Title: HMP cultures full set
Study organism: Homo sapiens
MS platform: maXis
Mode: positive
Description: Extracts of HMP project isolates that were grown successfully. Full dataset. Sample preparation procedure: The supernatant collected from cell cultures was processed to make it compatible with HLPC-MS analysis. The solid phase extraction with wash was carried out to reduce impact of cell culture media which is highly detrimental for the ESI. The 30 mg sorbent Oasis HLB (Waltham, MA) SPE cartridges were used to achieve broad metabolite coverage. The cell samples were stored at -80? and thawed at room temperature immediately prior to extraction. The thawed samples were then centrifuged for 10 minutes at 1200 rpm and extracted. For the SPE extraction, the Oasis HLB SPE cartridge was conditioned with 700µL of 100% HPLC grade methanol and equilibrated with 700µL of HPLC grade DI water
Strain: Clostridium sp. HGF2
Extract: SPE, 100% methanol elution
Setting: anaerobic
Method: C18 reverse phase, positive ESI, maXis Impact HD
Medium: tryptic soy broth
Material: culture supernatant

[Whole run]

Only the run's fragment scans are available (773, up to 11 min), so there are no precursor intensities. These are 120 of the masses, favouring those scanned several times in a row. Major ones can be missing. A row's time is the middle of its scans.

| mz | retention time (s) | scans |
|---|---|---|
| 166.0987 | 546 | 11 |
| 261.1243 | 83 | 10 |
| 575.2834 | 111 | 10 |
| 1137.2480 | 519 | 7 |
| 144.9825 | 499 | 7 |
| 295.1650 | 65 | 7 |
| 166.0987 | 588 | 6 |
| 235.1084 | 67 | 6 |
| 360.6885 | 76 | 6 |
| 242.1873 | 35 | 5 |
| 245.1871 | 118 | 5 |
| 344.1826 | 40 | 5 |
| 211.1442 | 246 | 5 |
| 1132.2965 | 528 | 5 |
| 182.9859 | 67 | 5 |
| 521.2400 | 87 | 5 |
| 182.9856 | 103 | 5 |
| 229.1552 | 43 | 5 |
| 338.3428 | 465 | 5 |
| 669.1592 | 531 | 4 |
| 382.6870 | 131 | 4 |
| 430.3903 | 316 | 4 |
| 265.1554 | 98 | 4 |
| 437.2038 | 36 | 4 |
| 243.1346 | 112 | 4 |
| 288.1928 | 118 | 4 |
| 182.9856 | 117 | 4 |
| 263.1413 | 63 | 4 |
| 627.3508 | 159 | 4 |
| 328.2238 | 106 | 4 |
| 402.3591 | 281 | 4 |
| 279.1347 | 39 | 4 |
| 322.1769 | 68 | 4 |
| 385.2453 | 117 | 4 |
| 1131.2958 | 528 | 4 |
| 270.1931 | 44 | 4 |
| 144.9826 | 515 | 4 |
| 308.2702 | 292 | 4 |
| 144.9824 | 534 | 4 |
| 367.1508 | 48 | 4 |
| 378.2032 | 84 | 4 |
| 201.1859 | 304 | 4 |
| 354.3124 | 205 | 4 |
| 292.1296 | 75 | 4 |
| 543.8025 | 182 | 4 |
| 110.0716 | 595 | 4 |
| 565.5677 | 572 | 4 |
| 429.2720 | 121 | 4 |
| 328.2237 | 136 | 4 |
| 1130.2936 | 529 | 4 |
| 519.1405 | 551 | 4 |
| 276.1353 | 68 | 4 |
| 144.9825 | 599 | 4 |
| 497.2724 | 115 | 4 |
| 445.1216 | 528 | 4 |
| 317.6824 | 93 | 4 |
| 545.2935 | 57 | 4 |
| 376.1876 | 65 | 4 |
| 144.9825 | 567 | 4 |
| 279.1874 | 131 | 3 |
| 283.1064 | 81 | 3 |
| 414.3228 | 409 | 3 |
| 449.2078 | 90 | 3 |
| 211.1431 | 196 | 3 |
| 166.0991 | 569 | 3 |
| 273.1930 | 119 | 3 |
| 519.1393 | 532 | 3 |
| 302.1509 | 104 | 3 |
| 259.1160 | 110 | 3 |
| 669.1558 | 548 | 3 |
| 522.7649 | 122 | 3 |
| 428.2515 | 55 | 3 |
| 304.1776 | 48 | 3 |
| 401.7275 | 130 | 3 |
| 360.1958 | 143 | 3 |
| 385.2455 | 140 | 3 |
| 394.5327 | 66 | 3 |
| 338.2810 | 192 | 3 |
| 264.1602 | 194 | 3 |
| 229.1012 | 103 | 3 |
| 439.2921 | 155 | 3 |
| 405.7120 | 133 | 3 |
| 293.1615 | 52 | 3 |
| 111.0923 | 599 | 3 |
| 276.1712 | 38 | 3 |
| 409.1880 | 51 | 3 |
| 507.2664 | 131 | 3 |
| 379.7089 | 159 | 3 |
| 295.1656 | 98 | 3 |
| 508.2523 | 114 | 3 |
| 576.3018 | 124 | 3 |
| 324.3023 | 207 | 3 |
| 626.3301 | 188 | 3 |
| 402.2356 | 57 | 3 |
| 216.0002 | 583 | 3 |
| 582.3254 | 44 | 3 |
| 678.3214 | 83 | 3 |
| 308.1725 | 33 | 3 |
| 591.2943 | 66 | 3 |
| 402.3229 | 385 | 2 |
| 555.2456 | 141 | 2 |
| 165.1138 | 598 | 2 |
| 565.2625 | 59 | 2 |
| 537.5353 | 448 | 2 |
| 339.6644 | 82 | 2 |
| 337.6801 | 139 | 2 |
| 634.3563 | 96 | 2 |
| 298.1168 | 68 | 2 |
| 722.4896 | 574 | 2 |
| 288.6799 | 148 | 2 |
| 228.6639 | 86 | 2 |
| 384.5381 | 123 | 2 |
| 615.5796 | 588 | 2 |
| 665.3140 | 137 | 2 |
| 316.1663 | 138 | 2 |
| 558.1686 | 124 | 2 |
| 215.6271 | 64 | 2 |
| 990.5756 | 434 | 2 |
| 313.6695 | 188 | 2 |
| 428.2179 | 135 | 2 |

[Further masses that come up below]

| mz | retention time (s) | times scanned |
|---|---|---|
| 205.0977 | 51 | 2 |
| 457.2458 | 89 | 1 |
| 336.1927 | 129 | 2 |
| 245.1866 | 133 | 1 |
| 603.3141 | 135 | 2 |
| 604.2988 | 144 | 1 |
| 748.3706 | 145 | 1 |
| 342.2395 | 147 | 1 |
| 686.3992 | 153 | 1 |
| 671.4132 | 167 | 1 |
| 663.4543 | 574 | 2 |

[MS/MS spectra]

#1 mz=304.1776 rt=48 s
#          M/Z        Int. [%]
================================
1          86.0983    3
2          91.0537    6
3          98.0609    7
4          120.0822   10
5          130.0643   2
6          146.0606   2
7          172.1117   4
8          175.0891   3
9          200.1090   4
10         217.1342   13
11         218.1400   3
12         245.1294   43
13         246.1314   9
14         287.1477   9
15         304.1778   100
[M+H]+ of C15H21N5O2; probably N=C(N)NCCCC1NC(=O)C(Cc2ccccc2)NC1=O or a near isomer. Class: Carboxylic acids and derivatives.
Annotated peaks:
- 304.1778 = C15H22N5O2+ (precursor)
- 287.1477 = C15H19N4O2+
- 245.1294 = C14H17N2O2+
- 217.1342 = C13H17N2O+
- 172.1117 = C12H14N+
- 146.0606 = C9H8NO+
- 130.0643 = C9H8N+
- 98.0609 = C5H8NO+
- 91.0537 = C7H7+

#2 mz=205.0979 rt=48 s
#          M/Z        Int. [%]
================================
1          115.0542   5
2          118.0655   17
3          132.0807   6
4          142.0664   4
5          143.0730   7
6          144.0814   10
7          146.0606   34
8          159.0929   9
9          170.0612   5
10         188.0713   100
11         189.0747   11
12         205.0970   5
Tryptophan, C11H12N2O2, [M+H]+, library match (level 2). SMILES NC(Cc1c[nH]c2ccccc12)C(=O)O Ambiguous: O=C(O)CNCc1c[nH]c2ccccc12 fits too. Compound class: Organoheterocyclic compounds > Indoles and derivatives.
Annotated peaks:
- 205.0970 = C11H13N2O2+ (precursor)
- 188.0713 = C11H10NO2+
- 146.0606 = C9H8NO+
- 144.0814 = C10H10N+
- 132.0807 = C9H10N+
- 118.0655 = C8H8N+
- 115.0542 = C9H7+

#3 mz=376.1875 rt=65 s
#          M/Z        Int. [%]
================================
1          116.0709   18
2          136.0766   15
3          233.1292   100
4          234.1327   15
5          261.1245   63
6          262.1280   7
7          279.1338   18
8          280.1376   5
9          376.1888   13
[M+H]+ of C19H25N3O5; probably Pro-Tyr-Pro, O=C(NC(Cc1ccc(O)cc1)C(=O)N1CCCC1C(=O)O)C1CCCN1 or a near isomer.
Annotated peaks:
- 376.1888 = C19H26N3O5+ (precursor)
- 279.1338 = C14H19N2O4+
- 233.1292 = C13H17N2O2+
- 116.0709 = C5H10NO2+

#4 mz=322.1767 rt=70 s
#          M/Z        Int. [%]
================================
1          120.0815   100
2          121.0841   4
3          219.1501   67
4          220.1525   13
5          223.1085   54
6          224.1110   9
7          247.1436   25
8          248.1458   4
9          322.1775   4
[M+H]+ of C16H23N3O4; probably Val-Phe-Gly, CC(C)C(N)C(=O)NC(Cc1ccccc1)C(=O)NCC(=O)O or a near isomer. Class: Polypeptides.
Annotated peaks:
- 322.1775 = C16H24N3O4+ (precursor)
- 247.1436 = C14H19N2O2+
- 223.1085 = C11H15N2O3+
- 219.1501 = C13H19N2O+
- 120.0815 = C8H10N+

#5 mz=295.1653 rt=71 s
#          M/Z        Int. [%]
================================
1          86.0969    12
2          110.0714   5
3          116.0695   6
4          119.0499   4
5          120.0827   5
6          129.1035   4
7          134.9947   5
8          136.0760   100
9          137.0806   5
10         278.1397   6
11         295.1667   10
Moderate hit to H-Tyr-Leu-OH, CC(C)CC(NC(=O)C(N)Cc1ccc(O)cc1)C(=O)O; C15H22N2O4 as [M+H]+. The formula is firmer than the structure. Alternative with the same formula: H-Tyr-Ile-OH (CCC(C)C(NC(=O)C(N)Cc1ccc(O)cc1)C(=O)O). Compound class: Organic acids and derivatives / Carboxylic acids and derivatives.
Annotated peaks:
- 295.1667 = C15H23N2O4+ (precursor)
- 278.1397 = C15H20NO4+
- 136.0760 = C8H10NO+
- 119.0499 = C8H7O+
- 86.0969 = C5H12N+

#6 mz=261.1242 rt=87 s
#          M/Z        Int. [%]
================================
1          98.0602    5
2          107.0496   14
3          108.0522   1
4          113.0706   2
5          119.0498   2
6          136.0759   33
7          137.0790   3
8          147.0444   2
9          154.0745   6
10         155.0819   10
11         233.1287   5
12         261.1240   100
Formula C14H16N2O3, ion [M+H]+. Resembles cyclo(tyrosyl-prolyl) (O=C1C(Cc2ccc(O)cc2)N=C(O)C2CCCN12) but not peak for peak; possibly an isomer. Class: Organic acids and derivatives / Carboxylic acids and derivatives.
Annotated peaks:
- 261.1240 = C14H17N2O3+ (precursor)
- 233.1287 = C13H17N2O2+
- 155.0819 = C7H11N2O2+
- 147.0444 = C9H7O2+
- 136.0759 = C8H10NO+
- 119.0498 = C8H7O+
- 113.0706 = C5H9N2O+
- 107.0496 = C7H7O+
- 98.0602 = C5H8NO+

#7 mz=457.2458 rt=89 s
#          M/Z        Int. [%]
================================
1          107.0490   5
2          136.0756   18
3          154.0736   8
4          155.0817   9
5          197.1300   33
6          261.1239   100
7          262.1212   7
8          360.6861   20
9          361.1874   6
[M+H]+ of C24H32N4O5; a weak lead is Mabetailiamide, CC(C)C1NC(=O)C2CCCN2C(=O)C(Cc2ccc(O)cc2)NC(=O)C2CCCN2C1=O or something close to it. Class: Carboxylic acids and derivatives.
Annotated peaks:
- 262.1212 = C18H16NO+
- 261.1239 = C14H17N2O3+
- 155.0817 = C7H11N2O2+
- 136.0756 = C8H10NO+
- 107.0490 = C7H7O+

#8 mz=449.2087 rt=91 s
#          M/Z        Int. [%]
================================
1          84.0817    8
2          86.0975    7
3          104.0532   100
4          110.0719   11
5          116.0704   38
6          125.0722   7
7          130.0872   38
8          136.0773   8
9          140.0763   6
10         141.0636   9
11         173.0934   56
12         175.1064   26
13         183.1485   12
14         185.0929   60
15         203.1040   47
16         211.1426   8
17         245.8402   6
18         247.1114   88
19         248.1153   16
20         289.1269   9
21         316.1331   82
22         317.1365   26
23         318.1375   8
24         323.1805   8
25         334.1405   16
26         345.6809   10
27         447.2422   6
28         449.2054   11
[M+H]+ of C18H32N4O7S; probably CSCCC(NC(=O)C(NC(=O)C(N)C(C)O)C(C)O)C(=O)N1CCCC1C(=O)O or a near isomer. Class: Carboxylic acids and derivatives.
Annotated peaks:
- 449.2054 = C18H33N4O7S+ (precursor)
- 323.1805 = C13H27N2O7+
- 247.1114 = C10H19N2O3S+
- 211.1426 = C11H19N2O2+
- 203.1040 = C11H13N3O+•
- 185.0929 = C8H13N2O3+
- 183.1485 = C10H19N2O+
- 175.1064 = C7H15N2O3+
- 173.0934 = C10H11N3+•
- 116.0704 = C5H10NO2+
- 110.0719 = C5H8N3+
- 104.0532 = C4H10NS+
- 84.0817 = C5H10N+

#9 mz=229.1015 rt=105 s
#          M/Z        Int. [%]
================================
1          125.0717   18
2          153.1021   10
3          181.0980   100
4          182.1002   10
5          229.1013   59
[M+H]+ of C10H16N2O2S; a weak lead is cyclo(methionylpropyl), CSCCC1NC(=O)C2CCCN2C1=O or something close to it.
Annotated peaks:
- 229.1013 = C10H17N2O2S+ (precursor)
- 181.0980 = C9H13N2O2+
- 153.1021 = C8H13N2O+
- 125.0717 = C6H9N2O+

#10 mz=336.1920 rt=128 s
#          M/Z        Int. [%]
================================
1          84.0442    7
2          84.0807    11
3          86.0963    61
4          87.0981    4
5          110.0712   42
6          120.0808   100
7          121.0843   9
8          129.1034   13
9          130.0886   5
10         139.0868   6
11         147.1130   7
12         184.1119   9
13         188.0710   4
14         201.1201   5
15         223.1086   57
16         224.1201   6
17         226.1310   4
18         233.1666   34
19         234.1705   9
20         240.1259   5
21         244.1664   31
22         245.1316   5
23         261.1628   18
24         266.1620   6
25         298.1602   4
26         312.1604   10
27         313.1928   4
[M+H]+ of C17H25N3O4; a weak lead is Leu-Phe-Gly, CC(C)CC(N)C(=O)NC(Cc1ccccc1)C(=O)NCC(=O)O or something close to it. Class: Polypeptides. This scan alone may not settle the call.
Annotated peaks:
- 223.1086 = C11H15N2O3+
- 188.0710 = C11H10NO2+
- 184.1119 = C13H14N+
- 147.1130 = C6H15N2O2+
- 139.0868 = C7H11N2O+
- 120.0808 = C8H10N+
- 110.0712 = C5H8N3+
- 86.0963 = C5H12N+
- 84.0807 = C5H10N+
- 84.0442 = C4H6NO+
Possible structures for C17H25N3O4 [M+H]+ (probability):
- Leu-Phe-Gly, CC(C)CC(N)C(=O)NC(Cc1ccccc1)C(=O)NCC(=O)O, p=0.34
- Ile-Phe-Gly, CCC(C)C(N)C(=O)NC(Cc1ccccc1)C(=O)NCC(=O)O, p=0.06
- other, p=0.60

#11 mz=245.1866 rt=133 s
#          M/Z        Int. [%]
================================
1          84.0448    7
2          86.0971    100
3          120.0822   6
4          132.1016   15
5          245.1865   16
[M+H]+ of C12H24N2O3; a weak lead is Leucylleucine, CC(C)CC(N)C(=O)NC(CC(C)C)C(=O)O or something close to it. Class: Carboxylic acids and derivatives. This scan alone may not settle the call.
Annotated peaks:
- 245.1865 = C12H25N2O3+ (precursor)
- 132.1016 = C6H14NO2+
- 86.0971 = C5H12N+
- 84.0448 = C4H6NO+
Possible structures for C12H24N2O3 [M+H]+ (probability):
- Leucylleucine, CC(C)CC(N)C(=O)NC(CC(C)C)C(=O)O, p=0.31
- H-Leu-Ile-OH, CCC(C)C(NC(=O)C(N)CC(C)C)C(=O)O, p=0.04
- other, p=0.65

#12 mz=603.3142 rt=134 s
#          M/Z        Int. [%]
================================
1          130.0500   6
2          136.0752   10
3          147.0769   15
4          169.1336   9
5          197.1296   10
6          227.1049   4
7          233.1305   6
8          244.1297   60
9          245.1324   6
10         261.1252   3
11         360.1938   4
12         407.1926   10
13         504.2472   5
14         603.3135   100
[M+H]+ of C29H42N6O8; probably CC(C)C(N)C(=O)N1CCCC1C(=O)NC(Cc1ccc(O)cc1)C(=O)N1CCCC1C(=O)NC(CCC(N)=O)C(=O)O or a near isomer. Class: Polypeptides.
Annotated peaks:
- 603.3135 = C29H43N6O8+ (precursor)
- 360.1938 = C24H26NO2+
- 233.1305 = C18H17+
- 169.1336 = C9H17N2O+
- 147.0769 = C5H11N2O3+
- 136.0752 = C8H10NO+
- 130.0500 = C5H8NO3+

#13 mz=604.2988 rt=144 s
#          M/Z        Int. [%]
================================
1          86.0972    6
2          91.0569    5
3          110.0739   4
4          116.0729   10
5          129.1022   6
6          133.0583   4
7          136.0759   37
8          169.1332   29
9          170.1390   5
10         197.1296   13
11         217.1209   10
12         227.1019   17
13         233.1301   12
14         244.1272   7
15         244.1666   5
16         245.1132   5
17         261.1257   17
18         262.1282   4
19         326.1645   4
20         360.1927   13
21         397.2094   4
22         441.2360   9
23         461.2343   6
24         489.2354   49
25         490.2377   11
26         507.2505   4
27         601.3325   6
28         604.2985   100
[M+H]+ of C29H41N5O9; probably beta-casochemotide-1, CC(C)C(NC(=O)C1CCCN1C(=O)C(N)Cc1ccc(O)cc1)C(=O)NC(CCC(=O)O)C(=O)N1CCCC1C(=O)O or a near isomer. Class: Polypeptides.
Annotated peaks:
- 604.2985 = C29H42N5O9+ (precursor)
- 461.2343 = C20H35N3O9+•
- 261.1257 = C19H17O+
- 245.1132 = C10H17N2O5+
- 244.1272 = C10H18N3O4+
- 233.1301 = C18H17+
- 227.1019 = C10H15N2O4+
- 217.1209 = C14H17O2+
- 169.1332 = C9H17N2O+
- 136.0759 = C8H10NO+
- 129.1022 = C6H13N2O+
- 86.0972 = C5H12N+

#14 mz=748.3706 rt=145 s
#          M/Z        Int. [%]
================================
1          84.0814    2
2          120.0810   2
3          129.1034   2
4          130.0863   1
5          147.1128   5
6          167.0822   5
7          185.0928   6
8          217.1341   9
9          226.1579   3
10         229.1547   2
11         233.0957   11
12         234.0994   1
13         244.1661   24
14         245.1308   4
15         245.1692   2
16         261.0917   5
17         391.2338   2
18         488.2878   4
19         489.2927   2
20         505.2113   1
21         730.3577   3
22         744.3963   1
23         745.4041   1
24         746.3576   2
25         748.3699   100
[M+H]+ of C35H53N7O9S; probably CSCCC(NC(=O)C(N)CCC(=O)O)C(=O)N1CCCC1C(=O)NC(Cc1ccccc1)C(=O)N1CCCC1C(=O)NC(CCCCN)C(=O)O or a near isomer. Class: Polypeptides.
Annotated peaks:
- 748.3699 = C35H54N7O9S+ (precursor)
- 730.3577 = C35H52N7O8S+
- 505.2113 = C24H33N4O6S+
- 229.1547 = C11H21N2O3+
- 226.1579 = C16H20N+
- 217.1341 = C13H17N2O+
- 185.0928 = C8H13N2O3+
- 167.0822 = C8H11N2O2+
- 147.1128 = C6H15N2O2+
- 130.0863 = C6H12NO2+
- 120.0810 = C8H10N+
- 84.0814 = C5H10N+

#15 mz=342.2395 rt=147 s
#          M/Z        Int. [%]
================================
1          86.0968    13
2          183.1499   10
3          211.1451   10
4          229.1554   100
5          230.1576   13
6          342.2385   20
[M+H]+, C17H31N3O4, CCC(C)C(N)C(=O)N1CCCC1C(=O)NC(C(=O)O)C(C)CC, diprotin A [level 2] Isomers are not excluded. Compound class: Organic acids and derivatives > Carboxylic acids and derivatives.
Annotated peaks:
- 342.2385 = C17H32N3O4+ (precursor)
- 229.1554 = C11H21N2O3+
- 211.1451 = C11H19N2O2+
- 183.1499 = C10H19N2O+
- 86.0968 = C5H12N+

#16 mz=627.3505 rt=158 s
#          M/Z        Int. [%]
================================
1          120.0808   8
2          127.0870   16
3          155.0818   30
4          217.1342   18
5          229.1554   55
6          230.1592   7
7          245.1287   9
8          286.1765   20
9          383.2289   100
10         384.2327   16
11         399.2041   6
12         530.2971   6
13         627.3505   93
[M+H]+ of C32H46N6O7; probably Isoleucine, L-prolyl-phenylalanyl-prolylglycyl-prolyl-, CCC(C)C(NC(=O)C1CCCN1C(=O)CNC(=O)C1CCCN1C(=O)C(Cc1ccccc1)NC(=O)C1CCCN1)C(=O)O or a near isomer. Class: Polypeptides.
Annotated peaks:
- 627.3505 = C32H47N6O7+ (precursor)
- 530.2971 = C27H40N5O6+
- 399.2041 = C21H27N4O4+
- 286.1765 = C13H24N3O4+
- 245.1287 = C14H17N2O2+
- 229.1554 = C11H21N2O3+
- 217.1342 = C13H17N2O+
- 155.0818 = C7H11N2O2+
- 127.0870 = C6H11N2O+
- 120.0808 = C8H10N+

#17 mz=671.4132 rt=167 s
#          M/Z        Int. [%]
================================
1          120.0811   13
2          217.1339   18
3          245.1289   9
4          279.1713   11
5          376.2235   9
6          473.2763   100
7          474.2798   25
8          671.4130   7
[M+H]+ of C35H54N6O7; a weak lead is CC(C)CC(NC(=O)C(Cc1ccccc1)NC(=O)C1CCCN1C(=O)C1CCCN1C(=O)C(NC(=O)C(N)C(C)C)C(C)C)C(=O)O or something close to it. Class: Polypeptides.
Annotated peaks:
- 671.4130 = C35H55N6O7+ (precursor)
- 473.2763 = C25H37N4O5+
- 245.1289 = C14H17N2O2+
- 217.1339 = C13H17N2O+
- 120.0811 = C8H10N+

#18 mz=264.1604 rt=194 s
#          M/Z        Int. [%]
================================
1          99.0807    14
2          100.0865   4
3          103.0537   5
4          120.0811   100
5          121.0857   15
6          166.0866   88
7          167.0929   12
C15H21NO3, seen as [M+H]+. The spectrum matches Phe-C6:0, C(CCCC)C(=O)NC(Cc1ccccc1)C(=O)O (MSI level 2). Isomers are not excluded.
Annotated peaks:
- 166.0866 = C9H12NO2+ from *NC(Cc1ccccc1)C(=O)O
- 120.0811 = C8H10N+ phenylalanine immonium
- 103.0537 = C8H7+
- 99.0807 = C6H11O+ from *C(=O)CCCCC

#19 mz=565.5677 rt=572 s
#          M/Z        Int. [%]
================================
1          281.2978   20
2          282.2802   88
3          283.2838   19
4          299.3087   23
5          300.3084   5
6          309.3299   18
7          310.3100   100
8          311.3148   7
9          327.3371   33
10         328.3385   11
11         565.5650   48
[M+H]+ of C36H72N2O2; probably N-[2-(hexadecanoylamino)ethyl]octadecanamide, CCCCCCCCCCCCCCCCCC(=O)NCCNC(=O)CCCCCCCCCCCCCCC or a near isomer. Class: Fatty Acyls. This scan alone may not settle the call.
Annotated peaks:
- 565.5650 = C36H73N2O2+ (precursor)
- 327.3371 = C20H43N2O+
- 310.3100 = C20H40NO+
- 282.2802 = C18H36NO+

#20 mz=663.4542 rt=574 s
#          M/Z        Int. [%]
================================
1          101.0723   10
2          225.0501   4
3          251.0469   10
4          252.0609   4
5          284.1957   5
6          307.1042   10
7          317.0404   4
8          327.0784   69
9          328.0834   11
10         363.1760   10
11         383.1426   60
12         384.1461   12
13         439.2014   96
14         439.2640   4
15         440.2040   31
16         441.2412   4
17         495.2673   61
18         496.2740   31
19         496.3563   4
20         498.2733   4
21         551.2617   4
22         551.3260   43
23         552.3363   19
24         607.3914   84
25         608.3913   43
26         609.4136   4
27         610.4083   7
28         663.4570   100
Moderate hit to Tris(2,4-di-tert-butylphenyl)phosphate, CC(C)(C)c1ccc(OP(=O)(Oc2ccc(C(C)(C)C)cc2C(C)(C)C)Oc2ccc(C(C)(C)C)cc2C(C)(C)C)c(C(C)(C)C)c1; C42H63O4P as [M+H]+. The formula is firmer than the structure. Class: Organic acids and derivatives / Organic phosphoric acids and derivatives.
Annotated peaks:
- 663.4570 = C42H64O4P+ (precursor)
- 607.3914 = C38H56O4P+
- 552.3363 = C34H49O4P+•
- 551.3260 = C34H48O4P+
- 496.2740 = C30H41O4P+•
- 495.2673 = C30H40O4P+
- 439.2014 = C26H32O4P+

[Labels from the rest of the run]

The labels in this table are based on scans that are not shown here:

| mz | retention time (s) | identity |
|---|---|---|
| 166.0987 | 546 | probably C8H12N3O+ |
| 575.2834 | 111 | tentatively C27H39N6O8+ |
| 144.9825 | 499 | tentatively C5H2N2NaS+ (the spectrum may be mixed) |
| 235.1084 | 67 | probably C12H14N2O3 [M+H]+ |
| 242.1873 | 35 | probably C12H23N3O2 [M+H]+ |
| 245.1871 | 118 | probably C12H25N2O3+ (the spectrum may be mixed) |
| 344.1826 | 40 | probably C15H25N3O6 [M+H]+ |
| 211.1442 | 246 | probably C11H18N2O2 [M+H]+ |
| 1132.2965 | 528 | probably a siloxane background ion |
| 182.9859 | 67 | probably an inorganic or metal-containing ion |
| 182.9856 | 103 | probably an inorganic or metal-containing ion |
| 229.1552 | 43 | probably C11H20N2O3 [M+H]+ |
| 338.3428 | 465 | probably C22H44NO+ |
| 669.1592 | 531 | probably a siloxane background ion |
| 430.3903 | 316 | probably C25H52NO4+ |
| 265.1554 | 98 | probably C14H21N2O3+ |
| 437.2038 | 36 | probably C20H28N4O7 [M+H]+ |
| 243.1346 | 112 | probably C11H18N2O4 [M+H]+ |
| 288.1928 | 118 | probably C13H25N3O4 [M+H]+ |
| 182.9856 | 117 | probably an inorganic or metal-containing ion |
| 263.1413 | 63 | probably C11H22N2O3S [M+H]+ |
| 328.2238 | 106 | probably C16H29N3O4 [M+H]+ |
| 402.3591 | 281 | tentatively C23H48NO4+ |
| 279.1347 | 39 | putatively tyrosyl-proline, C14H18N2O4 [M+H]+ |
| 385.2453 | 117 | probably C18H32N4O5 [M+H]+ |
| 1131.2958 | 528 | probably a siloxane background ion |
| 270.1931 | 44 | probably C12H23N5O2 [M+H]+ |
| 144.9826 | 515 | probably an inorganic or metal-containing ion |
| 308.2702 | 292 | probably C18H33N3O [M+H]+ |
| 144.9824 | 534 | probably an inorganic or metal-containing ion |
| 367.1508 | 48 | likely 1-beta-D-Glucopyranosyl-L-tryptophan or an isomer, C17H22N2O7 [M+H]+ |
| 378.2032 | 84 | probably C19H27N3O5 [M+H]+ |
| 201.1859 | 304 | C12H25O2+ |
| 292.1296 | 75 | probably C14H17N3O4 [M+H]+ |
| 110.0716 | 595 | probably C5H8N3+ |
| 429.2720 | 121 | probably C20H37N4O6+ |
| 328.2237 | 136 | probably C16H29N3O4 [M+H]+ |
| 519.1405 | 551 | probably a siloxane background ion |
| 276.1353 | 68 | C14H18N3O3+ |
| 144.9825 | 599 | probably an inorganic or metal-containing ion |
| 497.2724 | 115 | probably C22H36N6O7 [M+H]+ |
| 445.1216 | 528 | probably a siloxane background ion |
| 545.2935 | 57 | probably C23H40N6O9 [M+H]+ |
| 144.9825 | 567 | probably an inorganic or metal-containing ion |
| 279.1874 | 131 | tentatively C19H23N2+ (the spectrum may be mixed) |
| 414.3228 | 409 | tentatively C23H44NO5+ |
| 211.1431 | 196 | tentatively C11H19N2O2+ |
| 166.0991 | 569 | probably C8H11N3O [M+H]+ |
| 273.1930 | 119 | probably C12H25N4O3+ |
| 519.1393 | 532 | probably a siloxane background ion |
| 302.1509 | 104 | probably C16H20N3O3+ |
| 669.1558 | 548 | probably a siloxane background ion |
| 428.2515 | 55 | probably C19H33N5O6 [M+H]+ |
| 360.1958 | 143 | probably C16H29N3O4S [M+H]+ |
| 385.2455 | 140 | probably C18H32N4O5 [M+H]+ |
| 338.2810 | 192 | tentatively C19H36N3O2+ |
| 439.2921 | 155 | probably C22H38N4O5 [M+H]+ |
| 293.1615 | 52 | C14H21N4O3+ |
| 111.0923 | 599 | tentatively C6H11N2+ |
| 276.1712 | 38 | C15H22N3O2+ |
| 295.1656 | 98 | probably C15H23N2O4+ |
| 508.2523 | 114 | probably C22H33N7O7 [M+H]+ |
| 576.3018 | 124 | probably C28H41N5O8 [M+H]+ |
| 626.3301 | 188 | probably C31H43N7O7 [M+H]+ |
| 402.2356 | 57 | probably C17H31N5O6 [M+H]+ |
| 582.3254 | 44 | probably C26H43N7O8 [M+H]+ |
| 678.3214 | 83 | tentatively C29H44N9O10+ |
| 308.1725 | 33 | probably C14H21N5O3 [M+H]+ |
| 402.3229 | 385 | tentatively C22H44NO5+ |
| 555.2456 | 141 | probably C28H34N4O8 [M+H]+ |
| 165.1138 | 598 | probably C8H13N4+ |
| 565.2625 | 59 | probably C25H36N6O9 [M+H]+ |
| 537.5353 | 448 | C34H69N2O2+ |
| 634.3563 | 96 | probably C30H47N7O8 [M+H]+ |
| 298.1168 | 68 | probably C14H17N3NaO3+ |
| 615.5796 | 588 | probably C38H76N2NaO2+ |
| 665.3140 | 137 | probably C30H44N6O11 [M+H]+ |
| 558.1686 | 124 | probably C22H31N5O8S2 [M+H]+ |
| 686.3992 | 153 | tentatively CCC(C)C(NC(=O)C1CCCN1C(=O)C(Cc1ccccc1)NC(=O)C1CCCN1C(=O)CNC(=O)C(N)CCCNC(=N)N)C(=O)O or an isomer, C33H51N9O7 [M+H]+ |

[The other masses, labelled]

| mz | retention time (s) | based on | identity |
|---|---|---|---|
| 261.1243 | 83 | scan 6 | tentatively cyclo(tyrosyl-prolyl) or an isomer, C14H16N2O3 [M+H]+ |
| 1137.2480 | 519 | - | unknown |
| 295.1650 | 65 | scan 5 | tentatively H-Tyr-Leu-OH or an isomer, C15H22N2O4 [M+H]+ |
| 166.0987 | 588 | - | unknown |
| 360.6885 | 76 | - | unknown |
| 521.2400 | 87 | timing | probably [2M+H]+ of the molecule that gives 261.1243 (tentatively cyclo(tyrosyl-prolyl) or an isomer) |
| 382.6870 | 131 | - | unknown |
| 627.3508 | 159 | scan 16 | likely Isoleucine, L-prolyl-phenylalanyl-prolylglycyl-prolyl- or an isomer, C32H46N6O7 [M+H]+ |
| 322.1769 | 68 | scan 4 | likely Val-Phe-Gly or an isomer, C16H23N3O4 [M+H]+ |
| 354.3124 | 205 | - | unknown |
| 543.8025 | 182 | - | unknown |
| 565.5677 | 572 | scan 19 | likely N-[2-(hexadecanoylamino)ethyl]octadecanamide or an isomer, C36H72N2O2 [M+H]+, usually a lab contaminant |
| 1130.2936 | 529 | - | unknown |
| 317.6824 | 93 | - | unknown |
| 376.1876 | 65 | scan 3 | likely Pro-Tyr-Pro or an isomer, C19H25N3O5 [M+H]+ |
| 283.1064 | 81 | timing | probably [M+Na]+ of the molecule that gives 261.1243 (tentatively cyclo(tyrosyl-prolyl) or an isomer) |
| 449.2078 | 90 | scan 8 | likely CSCCC(NC(=O)C(NC(=O)C(N)C(C)O)C(C)O)C(=O)N1CCCC1C(=O)O or an isomer, C18H32N4O7S [M+H]+ |
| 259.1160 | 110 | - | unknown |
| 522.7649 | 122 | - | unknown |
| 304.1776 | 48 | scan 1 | likely N=C(N)NCCCC1NC(=O)C(Cc2ccccc2)NC1=O or an isomer, C15H21N5O2 [M+H]+ |
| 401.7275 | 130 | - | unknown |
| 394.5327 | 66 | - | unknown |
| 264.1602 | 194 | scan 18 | putatively Phe-C6:0, C15H21NO3 [M+H]+ |
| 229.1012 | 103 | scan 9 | tentatively cyclo(methionylpropyl) or an isomer, C10H16N2O2S [M+H]+ |
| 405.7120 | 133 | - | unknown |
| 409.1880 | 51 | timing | probably [2M+H]+ of the molecule that gives 205.0977 (putatively Tryptophan or an isomer) |
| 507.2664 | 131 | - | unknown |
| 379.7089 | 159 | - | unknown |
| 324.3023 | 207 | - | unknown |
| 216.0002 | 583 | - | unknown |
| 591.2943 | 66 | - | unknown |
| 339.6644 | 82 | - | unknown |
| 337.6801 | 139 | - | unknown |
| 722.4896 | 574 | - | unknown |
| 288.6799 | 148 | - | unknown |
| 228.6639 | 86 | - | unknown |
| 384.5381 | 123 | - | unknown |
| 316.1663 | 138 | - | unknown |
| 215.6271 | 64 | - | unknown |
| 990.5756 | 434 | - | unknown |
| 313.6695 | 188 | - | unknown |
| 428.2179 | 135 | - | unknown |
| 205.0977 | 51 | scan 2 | putatively Tryptophan or an isomer, C11H12N2O2 [M+H]+ |
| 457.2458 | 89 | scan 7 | tentatively Mabetailiamide or an isomer, C24H32N4O5 [M+H]+ |
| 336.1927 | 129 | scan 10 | tentatively Leu-Phe-Gly or an isomer, C17H25N3O4 [M+H]+ |
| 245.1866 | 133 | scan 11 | tentatively Leucylleucine or an isomer, C12H24N2O3 [M+H]+ |
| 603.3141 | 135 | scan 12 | likely CC(C)C(N)C(=O)N1CCCC1C(=O)NC(Cc1ccc(O)cc1)C(=O)N1CCCC1C(=O)NC(CCC(N)=O)C(=O)O or an isomer, C29H42N6O8 [M+H]+ |
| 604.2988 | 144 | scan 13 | likely beta-casochemotide-1 or an isomer, C29H41N5O9 [M+H]+ |
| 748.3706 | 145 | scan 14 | likely CSCCC(NC(=O)C(N)CCC(=O)O)C(=O)N1CCCC1C(=O)NC(Cc1ccccc1)C(=O)N1CCCC1C(=O)NC(CCCCN)C(=O)O or an isomer, C35H53N7O9S [M+H]+ |
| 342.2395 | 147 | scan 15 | putatively diprotin A or an isomer, C17H31N3O4 [M+H]+ |
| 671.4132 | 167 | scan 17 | tentatively CC(C)CC(NC(=O)C(Cc1ccccc1)NC(=O)C1CCCN1C(=O)C1CCCN1C(=O)C(NC(=O)C(N)C(C)C)C(C)C)C(=O)O or an isomer, C35H54N6O7 [M+H]+ |
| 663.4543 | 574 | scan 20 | tentatively Tris(2,4-di-tert-butylphenyl)phosphate or an isomer, C42H63O4P [M+H]+, usually a lab contaminant |

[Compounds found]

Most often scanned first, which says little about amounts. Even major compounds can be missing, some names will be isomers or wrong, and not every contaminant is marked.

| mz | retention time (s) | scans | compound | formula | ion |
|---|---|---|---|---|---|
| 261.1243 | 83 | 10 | tentatively cyclo(tyrosyl-prolyl) or an isomer | C14H16N2O3 | [M+H]+ |
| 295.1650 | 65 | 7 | tentatively H-Tyr-Leu-OH or an isomer | C15H22N2O4 | [M+H]+ |
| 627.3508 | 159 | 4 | likely Isoleucine, L-prolyl-phenylalanyl-prolylglycyl-prolyl- or an isomer | C32H46N6O7 | [M+H]+ |
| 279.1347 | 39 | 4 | putatively tyrosyl-proline | C14H18N2O4 | [M+H]+ |
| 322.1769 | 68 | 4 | likely Val-Phe-Gly or an isomer | C16H23N3O4 | [M+H]+ |
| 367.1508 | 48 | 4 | likely 1-beta-D-Glucopyranosyl-L-tryptophan or an isomer | C17H22N2O7 | [M+H]+ |
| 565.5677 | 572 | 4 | likely N-[2-(hexadecanoylamino)ethyl]octadecanamide or an isomer, usually a lab contaminant | C36H72N2O2 | [M+H]+ |
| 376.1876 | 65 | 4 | likely Pro-Tyr-Pro or an isomer | C19H25N3O5 | [M+H]+ |
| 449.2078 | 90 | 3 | likely CSCCC(NC(=O)C(NC(=O)C(N)C(C)O)C(C)O)C(=O)N1CCCC1C(=O)O or an isomer | C18H32N4O7S | [M+H]+ |
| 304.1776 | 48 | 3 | likely N=C(N)NCCCC1NC(=O)C(Cc2ccccc2)NC1=O or an isomer | C15H21N5O2 | [M+H]+ |
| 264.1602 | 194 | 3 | putatively Phe-C6:0 | C15H21NO3 | [M+H]+ |
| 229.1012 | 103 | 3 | tentatively cyclo(methionylpropyl) or an isomer | C10H16N2O2S | [M+H]+ |
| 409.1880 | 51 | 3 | putatively Tryptophan or an isomer | C11H12N2O2 | probably [2M+H]+ |
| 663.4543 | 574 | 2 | tentatively Tris(2,4-di-tert-butylphenyl)phosphate or an isomer, usually a lab contaminant | C42H63O4P | [M+H]+ |
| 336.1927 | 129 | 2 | tentatively Leu-Phe-Gly or an isomer | C17H25N3O4 | [M+H]+ |
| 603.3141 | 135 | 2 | likely CC(C)C(N)C(=O)N1CCCC1C(=O)NC(Cc1ccc(O)cc1)C(=O)N1CCCC1C(=O)NC(CCC(N)=O)C(=O)O or an isomer | C29H42N6O8 | [M+H]+ |
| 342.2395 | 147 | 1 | putatively diprotin A or an isomer | C17H31N3O4 | [M+H]+ |
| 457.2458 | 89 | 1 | tentatively Mabetailiamide or an isomer | C24H32N4O5 | [M+H]+ |
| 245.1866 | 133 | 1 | tentatively Leucylleucine or an isomer | C12H24N2O3 | [M+H]+ |
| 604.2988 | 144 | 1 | likely beta-casochemotide-1 or an isomer | C29H41N5O9 | [M+H]+ |
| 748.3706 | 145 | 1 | likely CSCCC(NC(=O)C(N)CCC(=O)O)C(=O)N1CCCC1C(=O)NC(Cc1ccccc1)C(=O)N1CCCC1C(=O)NC(CCCCN)C(=O)O or an isomer | C35H53N7O9S | [M+H]+ |
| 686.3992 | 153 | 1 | tentatively CCC(C)C(NC(=O)C1CCCN1C(=O)C(Cc1ccccc1)NC(=O)C1CCCN1C(=O)CNC(=O)C(N)CCCNC(=N)N)C(=O)O or an isomer | C33H51N9O7 | [M+H]+ |
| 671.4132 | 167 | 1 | tentatively CC(C)CC(NC(=O)C(Cc1ccccc1)NC(=O)C1CCCN1C(=O)C1CCCN1C(=O)C(NC(=O)C(N)C(C)C)C(C)C)C(=O)O or an isomer | C35H54N6O7 | [M+H]+ |